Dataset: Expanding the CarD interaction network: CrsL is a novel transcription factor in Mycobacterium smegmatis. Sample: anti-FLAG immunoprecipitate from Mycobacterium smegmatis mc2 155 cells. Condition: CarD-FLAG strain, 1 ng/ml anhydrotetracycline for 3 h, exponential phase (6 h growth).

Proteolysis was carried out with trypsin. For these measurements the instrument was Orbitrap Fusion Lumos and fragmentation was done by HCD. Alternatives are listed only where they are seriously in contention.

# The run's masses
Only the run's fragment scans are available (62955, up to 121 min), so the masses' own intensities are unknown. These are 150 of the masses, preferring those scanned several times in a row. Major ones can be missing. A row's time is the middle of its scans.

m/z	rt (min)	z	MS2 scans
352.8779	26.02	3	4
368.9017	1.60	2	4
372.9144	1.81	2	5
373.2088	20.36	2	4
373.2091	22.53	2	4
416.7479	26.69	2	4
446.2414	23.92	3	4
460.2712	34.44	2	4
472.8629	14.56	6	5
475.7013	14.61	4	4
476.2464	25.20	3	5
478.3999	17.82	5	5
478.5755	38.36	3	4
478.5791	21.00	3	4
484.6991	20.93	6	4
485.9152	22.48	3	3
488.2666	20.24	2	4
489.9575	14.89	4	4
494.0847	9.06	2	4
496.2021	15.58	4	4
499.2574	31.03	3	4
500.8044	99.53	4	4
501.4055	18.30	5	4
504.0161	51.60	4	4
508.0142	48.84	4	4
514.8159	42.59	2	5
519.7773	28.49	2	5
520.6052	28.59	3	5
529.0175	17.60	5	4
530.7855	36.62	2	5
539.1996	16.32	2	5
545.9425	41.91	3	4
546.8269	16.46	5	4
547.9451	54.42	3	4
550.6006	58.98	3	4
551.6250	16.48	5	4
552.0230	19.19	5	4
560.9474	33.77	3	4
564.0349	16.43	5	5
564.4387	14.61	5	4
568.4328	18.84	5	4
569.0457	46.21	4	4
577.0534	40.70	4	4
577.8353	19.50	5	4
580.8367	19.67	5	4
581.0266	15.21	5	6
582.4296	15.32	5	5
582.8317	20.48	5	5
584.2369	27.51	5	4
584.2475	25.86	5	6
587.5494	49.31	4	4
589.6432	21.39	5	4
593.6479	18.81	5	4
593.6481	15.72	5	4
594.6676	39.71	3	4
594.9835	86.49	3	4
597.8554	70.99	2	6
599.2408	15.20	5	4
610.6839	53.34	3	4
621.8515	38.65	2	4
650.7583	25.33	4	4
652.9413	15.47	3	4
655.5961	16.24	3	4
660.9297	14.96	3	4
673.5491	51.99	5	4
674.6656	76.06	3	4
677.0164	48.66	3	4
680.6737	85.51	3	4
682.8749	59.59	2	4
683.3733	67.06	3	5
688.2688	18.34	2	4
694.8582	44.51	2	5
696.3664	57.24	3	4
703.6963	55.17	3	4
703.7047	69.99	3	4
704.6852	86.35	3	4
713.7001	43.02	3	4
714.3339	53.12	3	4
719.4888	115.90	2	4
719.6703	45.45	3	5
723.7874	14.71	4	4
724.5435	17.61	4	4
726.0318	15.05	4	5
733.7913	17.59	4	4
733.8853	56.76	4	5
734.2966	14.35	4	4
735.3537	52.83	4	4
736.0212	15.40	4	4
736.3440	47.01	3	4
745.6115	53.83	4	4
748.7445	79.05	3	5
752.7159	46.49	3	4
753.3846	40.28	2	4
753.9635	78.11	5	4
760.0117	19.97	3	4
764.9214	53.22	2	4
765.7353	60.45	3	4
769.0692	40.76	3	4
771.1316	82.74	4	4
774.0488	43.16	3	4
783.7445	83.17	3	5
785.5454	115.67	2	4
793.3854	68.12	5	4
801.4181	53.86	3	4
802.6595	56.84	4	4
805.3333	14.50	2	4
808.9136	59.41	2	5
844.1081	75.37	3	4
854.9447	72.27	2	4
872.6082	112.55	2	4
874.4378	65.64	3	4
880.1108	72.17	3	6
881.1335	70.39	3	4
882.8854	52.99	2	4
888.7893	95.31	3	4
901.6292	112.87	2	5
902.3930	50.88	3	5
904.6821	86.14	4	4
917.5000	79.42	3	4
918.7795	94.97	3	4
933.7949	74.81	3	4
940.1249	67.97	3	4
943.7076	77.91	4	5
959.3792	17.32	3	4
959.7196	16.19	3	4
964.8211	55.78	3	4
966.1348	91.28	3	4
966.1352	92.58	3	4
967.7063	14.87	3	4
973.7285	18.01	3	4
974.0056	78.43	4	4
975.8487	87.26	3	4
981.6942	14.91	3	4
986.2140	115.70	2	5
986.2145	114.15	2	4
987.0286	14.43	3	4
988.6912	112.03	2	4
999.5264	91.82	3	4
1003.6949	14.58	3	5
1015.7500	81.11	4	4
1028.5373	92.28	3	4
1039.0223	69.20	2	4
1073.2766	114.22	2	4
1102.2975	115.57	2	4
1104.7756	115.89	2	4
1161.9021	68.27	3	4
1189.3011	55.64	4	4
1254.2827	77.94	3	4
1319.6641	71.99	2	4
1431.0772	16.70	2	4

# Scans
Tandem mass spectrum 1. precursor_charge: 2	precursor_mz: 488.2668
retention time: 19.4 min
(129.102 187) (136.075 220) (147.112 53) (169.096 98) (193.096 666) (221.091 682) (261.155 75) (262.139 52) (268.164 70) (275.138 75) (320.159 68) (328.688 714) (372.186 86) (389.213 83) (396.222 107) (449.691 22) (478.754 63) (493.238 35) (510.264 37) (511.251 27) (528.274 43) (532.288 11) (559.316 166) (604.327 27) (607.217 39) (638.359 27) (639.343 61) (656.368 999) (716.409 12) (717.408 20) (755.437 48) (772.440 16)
Fragment assignments:
y1 +K	147.112
y2 +N	261.155
y3 +Q	389.213
y5 +AV	559.316
y6 +P	656.368
y6^2+	328.688
y7 +V	755.437
b2 +GY	221.091
b3 +V	320.159
y1-H2O	129.102
y3-NH3	372.186
y6-NH3	639.343
a2	193.096
internal-PA	169.096
internal-VPA	268.164
internal-PAVQ	396.222
internal-PAVQN	510.264
immonium Y	136.075
Top candidate: GYVPAVQNK (99%)
Source protein: DNA-directed RNA polymerase subunit alpha (rpoA, A0QSL8)

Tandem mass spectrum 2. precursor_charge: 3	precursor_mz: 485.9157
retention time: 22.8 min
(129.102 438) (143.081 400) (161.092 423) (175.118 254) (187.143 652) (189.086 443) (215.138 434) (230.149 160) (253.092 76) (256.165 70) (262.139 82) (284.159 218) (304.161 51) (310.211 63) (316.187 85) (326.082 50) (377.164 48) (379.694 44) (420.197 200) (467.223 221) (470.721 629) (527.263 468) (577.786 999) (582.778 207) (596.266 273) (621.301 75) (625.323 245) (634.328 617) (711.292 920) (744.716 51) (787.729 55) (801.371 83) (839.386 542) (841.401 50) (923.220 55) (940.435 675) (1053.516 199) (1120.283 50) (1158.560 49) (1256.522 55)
Fragment assignments:
y1 +R	175.118
y2 +E	304.161
y3 +Y	467.223
y4 +E	596.266
y5 +D	711.292
y6 +K	839.386
y6^2+	420.197
y7 +T	940.435
y7^2+	470.721
y8 +L	1053.516
y8^2+	527.263
y9^2+ +T	577.786
y10^2+ +L	634.328
b2 +ST	189.086
y10-H2O^2+	625.323
b3-H2O	284.159
a2	161.092
internal-TL-CO	187.143
internal-TL	215.138
internal-TK	230.149
internal-TLT	316.187
Top candidate: STLTLTKDEYER (99%)

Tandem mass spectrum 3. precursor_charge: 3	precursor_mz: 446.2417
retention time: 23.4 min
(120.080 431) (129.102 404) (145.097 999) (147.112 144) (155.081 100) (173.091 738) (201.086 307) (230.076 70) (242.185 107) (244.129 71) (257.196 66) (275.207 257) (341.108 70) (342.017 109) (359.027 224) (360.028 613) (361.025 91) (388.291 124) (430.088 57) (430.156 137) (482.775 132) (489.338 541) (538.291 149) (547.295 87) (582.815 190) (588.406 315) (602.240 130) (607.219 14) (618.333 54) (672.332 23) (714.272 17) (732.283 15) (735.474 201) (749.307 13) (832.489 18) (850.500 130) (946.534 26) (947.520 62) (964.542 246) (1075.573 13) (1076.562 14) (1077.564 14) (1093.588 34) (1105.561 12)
Fragment assignments:
y1 +K	147.112
y2 +K	275.207
y3 +L	388.291
y4 +T	489.338
y5 +V	588.406
y6 +F	735.474
y7 +D	850.500
y8 +N	964.542
y8^2+	482.775
y9 +E	1093.588
y9^2+	547.295
y10^2+ +A	582.815
y11^2+ +A	618.333
b2 +TA	173.091
b3 +A	244.129
b6 +END	602.240
b7 +F	749.307
y1-H2O	129.102
y2-H2O	257.196
y7-H2O	832.489
y8-H2O	946.534
y8-NH3	947.520
y9-H2O	1075.573
y9-NH3	1076.562
y9-H2O^2+	538.291
b2-H2O	155.081
b7-NH3	732.283
a2	145.097
internal-AE	201.086
internal-ND	230.076
internal-LK	242.185
internal-AEND	430.156
immonium F	120.080
y9-NH3 iso1	1077.564
Top candidate: TAAENDFVTLKK (99%)
Source protein: Keratin, type II cytoskeletal 2 epidermal (KRT2, P35908, Homo sapiens) (or a close relative), a common contaminant

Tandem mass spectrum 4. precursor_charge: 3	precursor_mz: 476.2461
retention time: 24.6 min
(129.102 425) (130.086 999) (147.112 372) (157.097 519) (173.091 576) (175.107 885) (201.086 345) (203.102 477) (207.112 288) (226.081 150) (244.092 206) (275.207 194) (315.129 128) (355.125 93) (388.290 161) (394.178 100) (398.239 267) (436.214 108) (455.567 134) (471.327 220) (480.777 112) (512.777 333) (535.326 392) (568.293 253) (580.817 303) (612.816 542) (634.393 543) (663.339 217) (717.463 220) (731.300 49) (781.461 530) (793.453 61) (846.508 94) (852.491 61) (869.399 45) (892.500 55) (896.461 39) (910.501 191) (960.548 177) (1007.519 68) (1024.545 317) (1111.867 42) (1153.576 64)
Fragment assignments:
y1 +K	147.112
y2 +K	275.207
y3 +L	388.290
y4 +M[Oxidation]	535.326
y5 +V	634.393
y6 +F	781.461
y7 +E	910.501
y8 +N	1024.545
y8^2+	512.777
y10^2+ +AE	612.816
y11^2+ +T	663.339
b2 +TT	203.102
y1-H2O	129.102
y1-NH3	130.086
y4-CH4SO	471.327
y6-CH4SO	717.463
y7-CH4SO	846.508
y7-H2O	892.500
y8-CH4SO	960.548
y8-NH3	1007.519
y8-CH4SO^2+	480.777
y9-H2O^2+	568.293
y10-CH4SO^2+	580.817
a2	175.107
internal-TA	173.091
internal-AE	201.086
internal-EN-H2O	226.081
internal-EN	244.092
internal-AEN	315.129
internal-FVM[Oxidation]	394.178
Top candidate: TTAENEFVM[Oxidation]LKK (99%)
Source protein: Keratin, type II cytoskeletal 5 (KRT5, P13647, Homo sapiens) (or a close relative), a common contaminant

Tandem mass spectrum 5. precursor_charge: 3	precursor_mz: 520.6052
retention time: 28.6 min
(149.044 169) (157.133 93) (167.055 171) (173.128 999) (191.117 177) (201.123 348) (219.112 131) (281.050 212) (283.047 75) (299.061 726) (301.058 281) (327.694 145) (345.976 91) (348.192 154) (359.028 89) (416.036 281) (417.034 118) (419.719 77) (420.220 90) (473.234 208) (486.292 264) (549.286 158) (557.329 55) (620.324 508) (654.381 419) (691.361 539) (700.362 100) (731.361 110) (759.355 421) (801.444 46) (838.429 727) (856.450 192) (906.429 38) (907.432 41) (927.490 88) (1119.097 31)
Fragment assignments:
y4	486.292
y5 +A	557.329
y6 +P	654.381
y6^2+	327.694
y7 +F	801.444
b7	759.355
b8 +F	906.429
a7	731.361
b8 iso1	907.432
Top candidate: C[Carbamidomethyl]RVNSAAFPAPIEK (90%)
Probable co-eluting peptide: SLFAATTEAK (2+), giving b2 201.123, b3 348.192, y5 549.286, y6 620.324, y7 691.361, y8 838.429

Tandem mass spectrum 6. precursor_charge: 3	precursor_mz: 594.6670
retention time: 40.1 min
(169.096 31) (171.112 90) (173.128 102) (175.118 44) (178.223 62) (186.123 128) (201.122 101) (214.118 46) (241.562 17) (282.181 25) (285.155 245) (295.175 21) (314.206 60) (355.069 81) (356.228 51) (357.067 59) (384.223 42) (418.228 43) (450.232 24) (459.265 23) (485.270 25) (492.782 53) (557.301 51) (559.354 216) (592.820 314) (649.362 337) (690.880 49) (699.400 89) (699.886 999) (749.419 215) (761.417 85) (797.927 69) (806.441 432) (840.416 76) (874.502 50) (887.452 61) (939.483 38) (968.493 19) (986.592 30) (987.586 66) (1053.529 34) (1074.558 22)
Fragment assignments:
y1 +R	175.118
y5	559.354
y9^2+	492.782
y10^2+ +E	557.301
y11^2+ +A	592.820
y12^2+ +L	649.362
y13^2+ +T	699.886
y14^2+ +V	749.419
y15^2+ +N	806.441
b2 +GI	171.112
b3 +N	285.155
b4 +V	384.223
b5 +T	485.270
y13-H2O^2+	690.880
y15-NH3^2+	797.927
a4	356.228
internal-VT-CO	173.128
internal-NV-CO	186.123
internal-VT	201.122
internal-NV	214.118
internal-VTL	314.206
Top candidate: GINVTLAERGPDGTLIR (99%)
Source protein: DNA-directed RNA polymerase subunit beta' (rpoC, A0QS66)

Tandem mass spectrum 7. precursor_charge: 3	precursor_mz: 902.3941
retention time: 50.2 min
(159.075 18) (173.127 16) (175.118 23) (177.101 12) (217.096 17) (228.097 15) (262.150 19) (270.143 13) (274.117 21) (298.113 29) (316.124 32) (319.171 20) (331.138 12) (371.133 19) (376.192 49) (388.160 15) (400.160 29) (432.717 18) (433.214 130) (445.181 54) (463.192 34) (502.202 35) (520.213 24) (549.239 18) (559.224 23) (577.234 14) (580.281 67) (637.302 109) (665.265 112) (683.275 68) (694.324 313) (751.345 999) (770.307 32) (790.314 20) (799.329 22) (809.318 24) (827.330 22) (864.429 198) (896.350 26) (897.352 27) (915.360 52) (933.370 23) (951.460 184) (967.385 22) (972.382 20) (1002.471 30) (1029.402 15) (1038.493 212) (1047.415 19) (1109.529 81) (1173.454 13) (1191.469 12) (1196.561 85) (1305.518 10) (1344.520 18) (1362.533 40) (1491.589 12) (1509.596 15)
Fragment assignments:
y1 +R	175.118
y2 +S	262.150
y3 +G	319.171
y4 +G	376.192
y5 +G	433.214
y6 +F	580.281
y7 +G	637.302
y8 +G	694.324
y9 +G	751.345
y10 +L	864.429
y10^2+	432.717
y11 +S	951.460
y12 +S	1038.493
y13 +A	1109.529
y14 +S	1196.561
b5	316.124
b6 +F	463.192
b7 +G	520.213
b8 +Y	683.275
b9 +S	770.307
b10 +Y	933.370
b12 +GG	1047.415
b14 +GS	1191.469
b16 +GG	1305.518
b17 +G	1362.533
b18 +F	1509.596
b5-H2O	298.113
b6-H2O	445.181
b7-H2O	502.202
b8-H2O	665.265
b10-H2O	915.360
b11-H2O	972.382
b12-H2O	1029.402
b14-H2O	1173.454
b17-H2O	1344.520
b18-H2O	1491.589
internal-SA	159.075
Top candidate: GGGGSFGYSYGGGSGGGFSASSLGGGFGGGSR (99%)
Source protein: Keratin, type I cytoskeletal 9 (KRT9, P35527, Homo sapiens) (or a close relative), a common contaminant

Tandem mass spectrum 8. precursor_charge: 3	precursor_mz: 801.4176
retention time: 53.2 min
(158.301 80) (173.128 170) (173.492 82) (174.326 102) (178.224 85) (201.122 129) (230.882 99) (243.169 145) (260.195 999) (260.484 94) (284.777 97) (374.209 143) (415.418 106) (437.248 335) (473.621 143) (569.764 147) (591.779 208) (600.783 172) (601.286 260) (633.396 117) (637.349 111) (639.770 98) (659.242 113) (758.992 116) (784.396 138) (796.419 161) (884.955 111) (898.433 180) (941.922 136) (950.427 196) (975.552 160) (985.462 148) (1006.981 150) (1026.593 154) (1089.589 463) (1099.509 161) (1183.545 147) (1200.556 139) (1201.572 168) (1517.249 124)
Fragment assignments:
y2 +KL	260.195
y5 +M[Oxidation]LI	633.396
y8 +NDI	975.552
y9 +N	1089.589
b2 +SI	201.122
b4 +VH	437.248
b7 +PSY	784.396
b8 +N	898.433
b9 +S	985.462
b10 +N	1099.509
b11 +T	1200.556
b11^2+	600.783
y2-NH3	243.169
b11-H2O^2+	591.779
b17-NH3^2+	950.427
a2	173.128
internal-IM[Oxidation]L	374.209
Top candidate: SIVHPSYNSNTLNNDIM[Oxidation]LIKL (99%)
Source protein: Serine protease 1 (PRSS1, P00760, Bos taurus), a common contaminant

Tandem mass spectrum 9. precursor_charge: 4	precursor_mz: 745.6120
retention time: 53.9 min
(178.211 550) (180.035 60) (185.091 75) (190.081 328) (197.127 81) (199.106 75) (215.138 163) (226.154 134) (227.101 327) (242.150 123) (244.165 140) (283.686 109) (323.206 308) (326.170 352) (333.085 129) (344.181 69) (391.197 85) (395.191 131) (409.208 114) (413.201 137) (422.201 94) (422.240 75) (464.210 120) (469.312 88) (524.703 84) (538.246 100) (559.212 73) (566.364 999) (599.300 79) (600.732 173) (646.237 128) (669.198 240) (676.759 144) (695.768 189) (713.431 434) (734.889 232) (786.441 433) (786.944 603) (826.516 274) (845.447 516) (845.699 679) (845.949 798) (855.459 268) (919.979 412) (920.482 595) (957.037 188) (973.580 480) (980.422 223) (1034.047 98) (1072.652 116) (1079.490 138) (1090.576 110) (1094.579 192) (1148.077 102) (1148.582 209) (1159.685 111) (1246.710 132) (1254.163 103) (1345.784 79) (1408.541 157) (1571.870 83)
Fragment assignments:
y2 +PK	244.165
y4 +PK	469.312
y5 +P	566.364
y5^2+	283.686
y6 +F	713.431
y7 +I	826.516
y8 +F	973.580
y9 +V	1072.652
y10 +S	1159.685
y11 +S	1246.710
y12 +V	1345.784
y14 +PE	1571.870
y14^2+	786.441
b2 +[Carbamidomethyl]-DC[Carbamidomethyl]	333.085
b8^2+	524.703
b11 +C[Carbamidomethyl]TV	1408.541
y2-H2O	226.154
b10-H2O^2+	646.237
b11-H2O^2+	695.768
internal-PPK	323.206
internal-VPE	326.170
internal-PEVS	413.201
internal-PEVSSV	599.300
y14^2+ iso1	786.944
Top candidate: [Carbamidomethyl]-DC[Carbamidomethyl]GC[Carbamidomethyl]KPC[Carbamidomethyl]IC[Carbamidomethyl]TVPEVSSVFIFPPKPK (65%) or anything else (35%)

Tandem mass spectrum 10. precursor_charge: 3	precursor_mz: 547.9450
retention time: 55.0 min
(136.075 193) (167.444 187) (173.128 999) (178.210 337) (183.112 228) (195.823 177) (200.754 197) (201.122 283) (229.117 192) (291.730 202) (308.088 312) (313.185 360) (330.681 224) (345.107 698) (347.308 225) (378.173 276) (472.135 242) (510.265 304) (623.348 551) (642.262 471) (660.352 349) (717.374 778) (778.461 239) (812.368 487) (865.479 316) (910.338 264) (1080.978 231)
Fragment assignments:
y6	660.352
y6^2+	330.681
y7 +G	717.374
b5	642.262
b7 +LG	812.368
y2-H2O	229.117
internal-PSK	313.185
Top candidate: M[Oxidation]FLSM[Oxidation]LGIGPSKTEV (90%)
Source protein: Uncharacterized protein (MSMEI_5730, I7GFU6)

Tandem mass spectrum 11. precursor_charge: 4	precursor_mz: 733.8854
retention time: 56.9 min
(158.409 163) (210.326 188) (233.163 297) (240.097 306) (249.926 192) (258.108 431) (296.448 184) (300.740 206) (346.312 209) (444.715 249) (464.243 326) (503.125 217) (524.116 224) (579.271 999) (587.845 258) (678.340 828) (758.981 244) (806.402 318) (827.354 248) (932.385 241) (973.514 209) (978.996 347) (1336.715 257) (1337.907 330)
Fragment assignments:
y4	464.243
y5 +D	579.271
y6 +V	678.340
y7 +Q	806.402
y16^2+	973.514
a2	233.163
Top candidate: FLEQQNQVLQTKWELLQQVDTSTR (60%) or anything else (40%)
Source protein: Keratin, type II cytoskeletal 1 (KRT1, P04264, Homo sapiens) (or a close relative), a common contaminant, if the peptide is right

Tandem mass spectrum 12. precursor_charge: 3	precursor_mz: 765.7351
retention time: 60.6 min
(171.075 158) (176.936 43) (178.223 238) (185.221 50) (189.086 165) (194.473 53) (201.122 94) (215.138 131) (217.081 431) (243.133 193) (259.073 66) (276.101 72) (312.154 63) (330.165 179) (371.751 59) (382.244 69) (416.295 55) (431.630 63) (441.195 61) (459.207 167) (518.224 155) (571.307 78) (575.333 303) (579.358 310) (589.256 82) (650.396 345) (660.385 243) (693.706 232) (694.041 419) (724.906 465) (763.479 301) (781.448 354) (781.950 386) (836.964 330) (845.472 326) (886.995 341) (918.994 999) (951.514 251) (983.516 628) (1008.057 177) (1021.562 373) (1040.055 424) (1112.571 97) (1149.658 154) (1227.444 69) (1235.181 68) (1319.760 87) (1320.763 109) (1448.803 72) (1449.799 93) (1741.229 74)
Fragment assignments:
y3 +LRK	416.295
y4 +Y	579.358
y5 +A	650.396
y6 +L	763.479
y6^2+	382.244
y8 +EE	1021.562
y9 +K	1149.658
y9^2+	575.333
y11 +GL	1319.760
y11^2+	660.385
y12 +E	1448.803
y12^2+	724.906
y13^2+ +I	781.448
y14^2+ +Q	845.472
y15^2+ +M[Oxidation]	918.994
y16^2+ +E	983.516
y17^2+ +L	1040.055
y17^3+	693.706
b2 +TD	217.081
b3 +L	330.165
b4 +E	459.207
y14-NH3^2+	836.964
y15-CH4SO^2+	886.995
y16-CH4SO^2+	951.514
y17-CH4SO^2+	1008.057
b3-H2O	312.154
b4-H2O	441.195
a2	189.086
internal-LE-CO	215.138
internal-LE	243.133
internal-M[Oxidation]Q	276.101
internal-LEM[Oxidation]Q	518.224
y17^3+ iso1	694.041
y13^2+ iso1	781.950
y11 iso1	1320.763
y12 iso1	1449.799
Top candidate: TDLEM[Oxidation]QIEGLKEELAYLRK (99%)
Source protein: Keratin, type I cytoskeletal 16 (KRT16, P08779, Homo sapiens) (or a close relative), a common contaminant

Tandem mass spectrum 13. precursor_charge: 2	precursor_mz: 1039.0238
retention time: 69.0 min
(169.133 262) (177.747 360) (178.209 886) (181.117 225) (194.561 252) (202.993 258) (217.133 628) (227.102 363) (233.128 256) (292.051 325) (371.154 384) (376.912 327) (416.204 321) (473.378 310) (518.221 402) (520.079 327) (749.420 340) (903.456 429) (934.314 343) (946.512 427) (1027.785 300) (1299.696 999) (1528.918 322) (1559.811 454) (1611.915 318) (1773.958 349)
Fragment assignments:
y7	903.456
y11	1299.696
y13 +PY	1559.811
b4	371.154
b5 +F	518.221
Top candidate: SGEPFPYPVTVGYM[Oxidation]YILK (60%) or anything else (40%)
Source protein: DNA-directed RNA polymerase subunit beta (rpoB, P60281), if the peptide is right

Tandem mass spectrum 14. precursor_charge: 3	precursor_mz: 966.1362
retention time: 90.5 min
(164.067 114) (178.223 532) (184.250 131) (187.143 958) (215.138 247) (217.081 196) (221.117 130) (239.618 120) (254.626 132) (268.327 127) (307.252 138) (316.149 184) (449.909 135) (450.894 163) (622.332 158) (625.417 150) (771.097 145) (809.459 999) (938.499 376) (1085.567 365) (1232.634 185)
Fragment assignments:
y7	809.459
y8 +E	938.499
y9 +F	1085.567
y10 +F	1232.634
b2 +TI	215.138
a2	187.143
internal-SE	217.081
internal-SEV	316.149
Top candidate: TISEVLDM[Oxidation]SIEEATEFFEPISSIHR (60%) or anything else (40%)
Source protein: UvrABC system protein A (uvrA, A0QYW4), if the peptide is right

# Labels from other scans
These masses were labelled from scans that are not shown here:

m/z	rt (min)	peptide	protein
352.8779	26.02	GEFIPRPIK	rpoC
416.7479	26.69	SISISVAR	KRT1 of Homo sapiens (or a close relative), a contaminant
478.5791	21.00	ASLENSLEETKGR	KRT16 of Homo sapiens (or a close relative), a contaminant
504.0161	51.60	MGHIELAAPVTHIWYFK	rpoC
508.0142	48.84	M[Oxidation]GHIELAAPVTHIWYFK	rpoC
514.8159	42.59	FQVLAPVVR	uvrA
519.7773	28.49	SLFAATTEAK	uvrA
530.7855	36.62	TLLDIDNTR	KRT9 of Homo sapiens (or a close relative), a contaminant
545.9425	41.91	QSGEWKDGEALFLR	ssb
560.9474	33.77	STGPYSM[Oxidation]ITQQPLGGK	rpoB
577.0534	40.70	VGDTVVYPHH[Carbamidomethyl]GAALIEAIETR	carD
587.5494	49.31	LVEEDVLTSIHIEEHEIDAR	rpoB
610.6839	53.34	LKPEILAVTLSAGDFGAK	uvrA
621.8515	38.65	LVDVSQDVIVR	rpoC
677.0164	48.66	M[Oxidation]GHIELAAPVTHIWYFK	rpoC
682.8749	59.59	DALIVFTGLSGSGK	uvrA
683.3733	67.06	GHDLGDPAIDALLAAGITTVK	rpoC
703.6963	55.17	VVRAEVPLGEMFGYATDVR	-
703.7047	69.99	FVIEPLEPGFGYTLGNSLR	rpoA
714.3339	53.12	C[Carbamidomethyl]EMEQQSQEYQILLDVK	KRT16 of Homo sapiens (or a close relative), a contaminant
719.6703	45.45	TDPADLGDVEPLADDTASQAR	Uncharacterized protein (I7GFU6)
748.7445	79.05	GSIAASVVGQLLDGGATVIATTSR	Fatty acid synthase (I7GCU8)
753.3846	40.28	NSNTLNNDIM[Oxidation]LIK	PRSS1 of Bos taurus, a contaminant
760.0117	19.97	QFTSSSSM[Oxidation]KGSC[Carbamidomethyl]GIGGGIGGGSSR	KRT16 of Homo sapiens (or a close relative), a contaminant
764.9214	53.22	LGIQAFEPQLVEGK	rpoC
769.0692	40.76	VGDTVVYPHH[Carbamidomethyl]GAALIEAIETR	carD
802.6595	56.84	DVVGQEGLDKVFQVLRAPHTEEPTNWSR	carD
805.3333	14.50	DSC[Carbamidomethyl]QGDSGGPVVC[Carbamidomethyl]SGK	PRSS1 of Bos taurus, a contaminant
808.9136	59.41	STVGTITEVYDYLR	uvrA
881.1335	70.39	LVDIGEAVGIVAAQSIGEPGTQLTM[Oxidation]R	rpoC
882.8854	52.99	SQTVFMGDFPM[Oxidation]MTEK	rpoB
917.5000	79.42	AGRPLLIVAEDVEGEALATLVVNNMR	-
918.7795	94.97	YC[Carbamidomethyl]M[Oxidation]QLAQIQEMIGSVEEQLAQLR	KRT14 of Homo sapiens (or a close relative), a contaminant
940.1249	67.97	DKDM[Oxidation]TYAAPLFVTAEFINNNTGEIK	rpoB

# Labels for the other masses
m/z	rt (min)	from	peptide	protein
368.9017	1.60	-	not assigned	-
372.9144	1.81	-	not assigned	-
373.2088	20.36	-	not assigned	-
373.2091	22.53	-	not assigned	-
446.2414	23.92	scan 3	TAAENDFVTLKK	KRT2 of Homo sapiens (or a close relative), a contaminant
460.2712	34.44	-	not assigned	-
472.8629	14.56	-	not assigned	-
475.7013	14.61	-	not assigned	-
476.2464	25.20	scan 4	TTAENEFVM[Oxidation]LKK	KRT5 of Homo sapiens (or a close relative), a contaminant
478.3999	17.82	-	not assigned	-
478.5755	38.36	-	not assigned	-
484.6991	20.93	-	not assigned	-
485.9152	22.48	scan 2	STLTLTKDEYER	-
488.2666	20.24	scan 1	GYVPAVQNK	rpoA
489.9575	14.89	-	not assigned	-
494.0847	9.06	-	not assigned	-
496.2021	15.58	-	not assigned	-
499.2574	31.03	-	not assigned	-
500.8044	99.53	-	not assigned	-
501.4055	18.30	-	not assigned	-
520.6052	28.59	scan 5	C[Carbamidomethyl]RVNSAAFPAPIEK	-
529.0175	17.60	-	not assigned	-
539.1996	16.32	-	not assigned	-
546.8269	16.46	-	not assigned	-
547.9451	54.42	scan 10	M[Oxidation]FLSM[Oxidation]LGIGPSKTEV	Uncharacterized protein (I7GFU6)
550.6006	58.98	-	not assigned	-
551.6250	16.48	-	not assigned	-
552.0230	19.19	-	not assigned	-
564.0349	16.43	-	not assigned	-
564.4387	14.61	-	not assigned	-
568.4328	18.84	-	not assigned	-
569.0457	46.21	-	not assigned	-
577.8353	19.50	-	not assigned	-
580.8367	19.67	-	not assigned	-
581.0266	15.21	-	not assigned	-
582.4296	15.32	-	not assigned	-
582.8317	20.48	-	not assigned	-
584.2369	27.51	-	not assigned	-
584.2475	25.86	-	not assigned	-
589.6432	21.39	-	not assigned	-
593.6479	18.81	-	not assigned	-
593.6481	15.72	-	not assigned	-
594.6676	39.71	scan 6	GINVTLAERGPDGTLIR	rpoC
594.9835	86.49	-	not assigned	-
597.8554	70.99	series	probably an ethoxylated polymer, one of a series 44.026 Da apart in neutral mass	-
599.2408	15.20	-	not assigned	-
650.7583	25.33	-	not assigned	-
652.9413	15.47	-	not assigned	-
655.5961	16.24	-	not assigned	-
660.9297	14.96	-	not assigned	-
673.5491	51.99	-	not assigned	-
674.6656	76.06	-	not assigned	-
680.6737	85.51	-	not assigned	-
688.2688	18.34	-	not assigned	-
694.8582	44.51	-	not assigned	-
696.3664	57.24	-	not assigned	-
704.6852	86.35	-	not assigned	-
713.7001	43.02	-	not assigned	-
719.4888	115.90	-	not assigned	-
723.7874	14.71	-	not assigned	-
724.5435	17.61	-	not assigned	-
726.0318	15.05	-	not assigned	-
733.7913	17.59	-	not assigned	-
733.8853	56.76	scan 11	FLEQQNQVLQTKWELLQQVDTSTR (uncertain)	KRT1 of Homo sapiens (or a close relative), a contaminant, if the peptide is right
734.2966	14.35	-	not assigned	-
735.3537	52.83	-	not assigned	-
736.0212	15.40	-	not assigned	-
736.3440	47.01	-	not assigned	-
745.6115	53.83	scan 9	[Carbamidomethyl]-DC[Carbamidomethyl]GC[Carbamidomethyl]KPC[Carbamidomethyl]IC[Carbamidomethyl]TVPEVSSVFIFPPKPK (uncertain)	-
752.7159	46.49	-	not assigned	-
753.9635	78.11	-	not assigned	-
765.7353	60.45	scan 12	TDLEM[Oxidation]QIEGLKEELAYLRK	KRT16 of Homo sapiens (or a close relative), a contaminant
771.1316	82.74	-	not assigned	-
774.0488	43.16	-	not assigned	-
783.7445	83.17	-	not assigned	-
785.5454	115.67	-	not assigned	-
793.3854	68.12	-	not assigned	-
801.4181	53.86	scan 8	SIVHPSYNSNTLNNDIM[Oxidation]LIKL	PRSS1 of Bos taurus, a contaminant
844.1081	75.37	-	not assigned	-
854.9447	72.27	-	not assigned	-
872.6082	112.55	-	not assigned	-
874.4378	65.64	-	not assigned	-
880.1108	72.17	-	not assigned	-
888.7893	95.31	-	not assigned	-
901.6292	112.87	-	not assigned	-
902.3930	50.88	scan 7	GGGGSFGYSYGGGSGGGFSASSLGGGFGGGSR	KRT9 of Homo sapiens (or a close relative), a contaminant
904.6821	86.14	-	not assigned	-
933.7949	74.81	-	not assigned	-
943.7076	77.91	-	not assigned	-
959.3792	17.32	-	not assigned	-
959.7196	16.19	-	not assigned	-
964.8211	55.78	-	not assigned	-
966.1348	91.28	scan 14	TISEVLDM[Oxidation]SIEEATEFFEPISSIHR (uncertain)	uvrA, if the peptide is right
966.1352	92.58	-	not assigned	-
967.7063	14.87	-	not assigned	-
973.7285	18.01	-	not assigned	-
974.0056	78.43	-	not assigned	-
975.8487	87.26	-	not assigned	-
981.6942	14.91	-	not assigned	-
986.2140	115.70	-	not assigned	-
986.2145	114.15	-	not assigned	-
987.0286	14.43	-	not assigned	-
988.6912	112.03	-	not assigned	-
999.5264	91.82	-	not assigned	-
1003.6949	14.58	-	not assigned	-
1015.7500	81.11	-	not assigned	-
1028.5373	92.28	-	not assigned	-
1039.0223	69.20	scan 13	SGEPFPYPVTVGYM[Oxidation]YILK (uncertain)	rpoB, if the peptide is right
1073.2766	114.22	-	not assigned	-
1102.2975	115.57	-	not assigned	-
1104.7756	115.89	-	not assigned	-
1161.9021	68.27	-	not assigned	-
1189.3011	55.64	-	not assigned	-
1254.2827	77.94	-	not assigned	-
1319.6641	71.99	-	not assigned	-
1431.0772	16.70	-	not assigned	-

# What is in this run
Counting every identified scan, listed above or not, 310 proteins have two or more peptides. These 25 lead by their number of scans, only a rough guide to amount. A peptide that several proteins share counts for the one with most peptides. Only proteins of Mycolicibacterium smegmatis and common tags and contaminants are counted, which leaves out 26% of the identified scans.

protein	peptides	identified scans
DNA-directed RNA polymerase subunit beta' (rpoC, A0QS66)	179	629
Serine protease 1 (PRSS1, P00760, Bos taurus), a common contaminant	88	547
DNA-directed RNA polymerase subunit beta (rpoB, P60281)	135	455
Keratin, type II cytoskeletal 1 (KRT1, P04264, Homo sapiens), a common contaminant	92	439
Keratin, type I cytoskeletal 16 (KRT16, P08779, Homo sapiens), a common contaminant	104	431
UvrABC system protein A (uvrA, A0QYW4)	109	361
RNA polymerase-binding transcription factor CarD (carD, A0R561)	56	349
Fatty acid synthase (MSMEI_4637, I7GCU8)	190	295
Keratin, type II cytoskeletal 6A (KRT6A, P02538, Homo sapiens), a common contaminant	73	220
Keratin, type I cytoskeletal 10 (KRT10, P13645, Homo sapiens), a common contaminant	75	219
Uncharacterized protein (MSMEI_5730, I7GFU6)	19	200
DNA-directed RNA polymerase subunit alpha (rpoA, A0QSL8)	58	173
DNA topoisomerase 1 (topA, A0R5D9)	77	148
Keratin, type I cytoskeletal 9 (KRT9, P35527, Homo sapiens), a common contaminant	54	144
Keratin, type II cytoskeletal 2 epidermal (KRT2, P35908, Homo sapiens), a common contaminant	53	121
Keratin, type I cytoskeletal 14 (KRT14, P02533, Homo sapiens), a common contaminant	39	104
Keratin, type II cytoskeletal 5 (KRT5, P13647, Homo sapiens), a common contaminant	34	71
Keratin, type I cytoskeletal 17 (KRT17, Q04695, Homo sapiens), a common contaminant	32	64
ATP-dependent DNA helicase UvrD2 (MSMEG_1952, A0QTT0)	47	57
Polyketide synthase (pks, Q3L885)	50	51
Glycerol-3-phosphate dehydrogenase (MSMEG_6761, A0R730)	35	45
RNA polymerase-binding protein RbpA (rbpA, A0QZ11)	17	41
Desmoglein-1 (DSG1, Q02413, Homo sapiens), a common contaminant	24	36
Glycerol kinase (glpK, I7FVN6)	24	33
Geranylgeranyl reductase (MSMEI_0998, I7G7T9)	20	33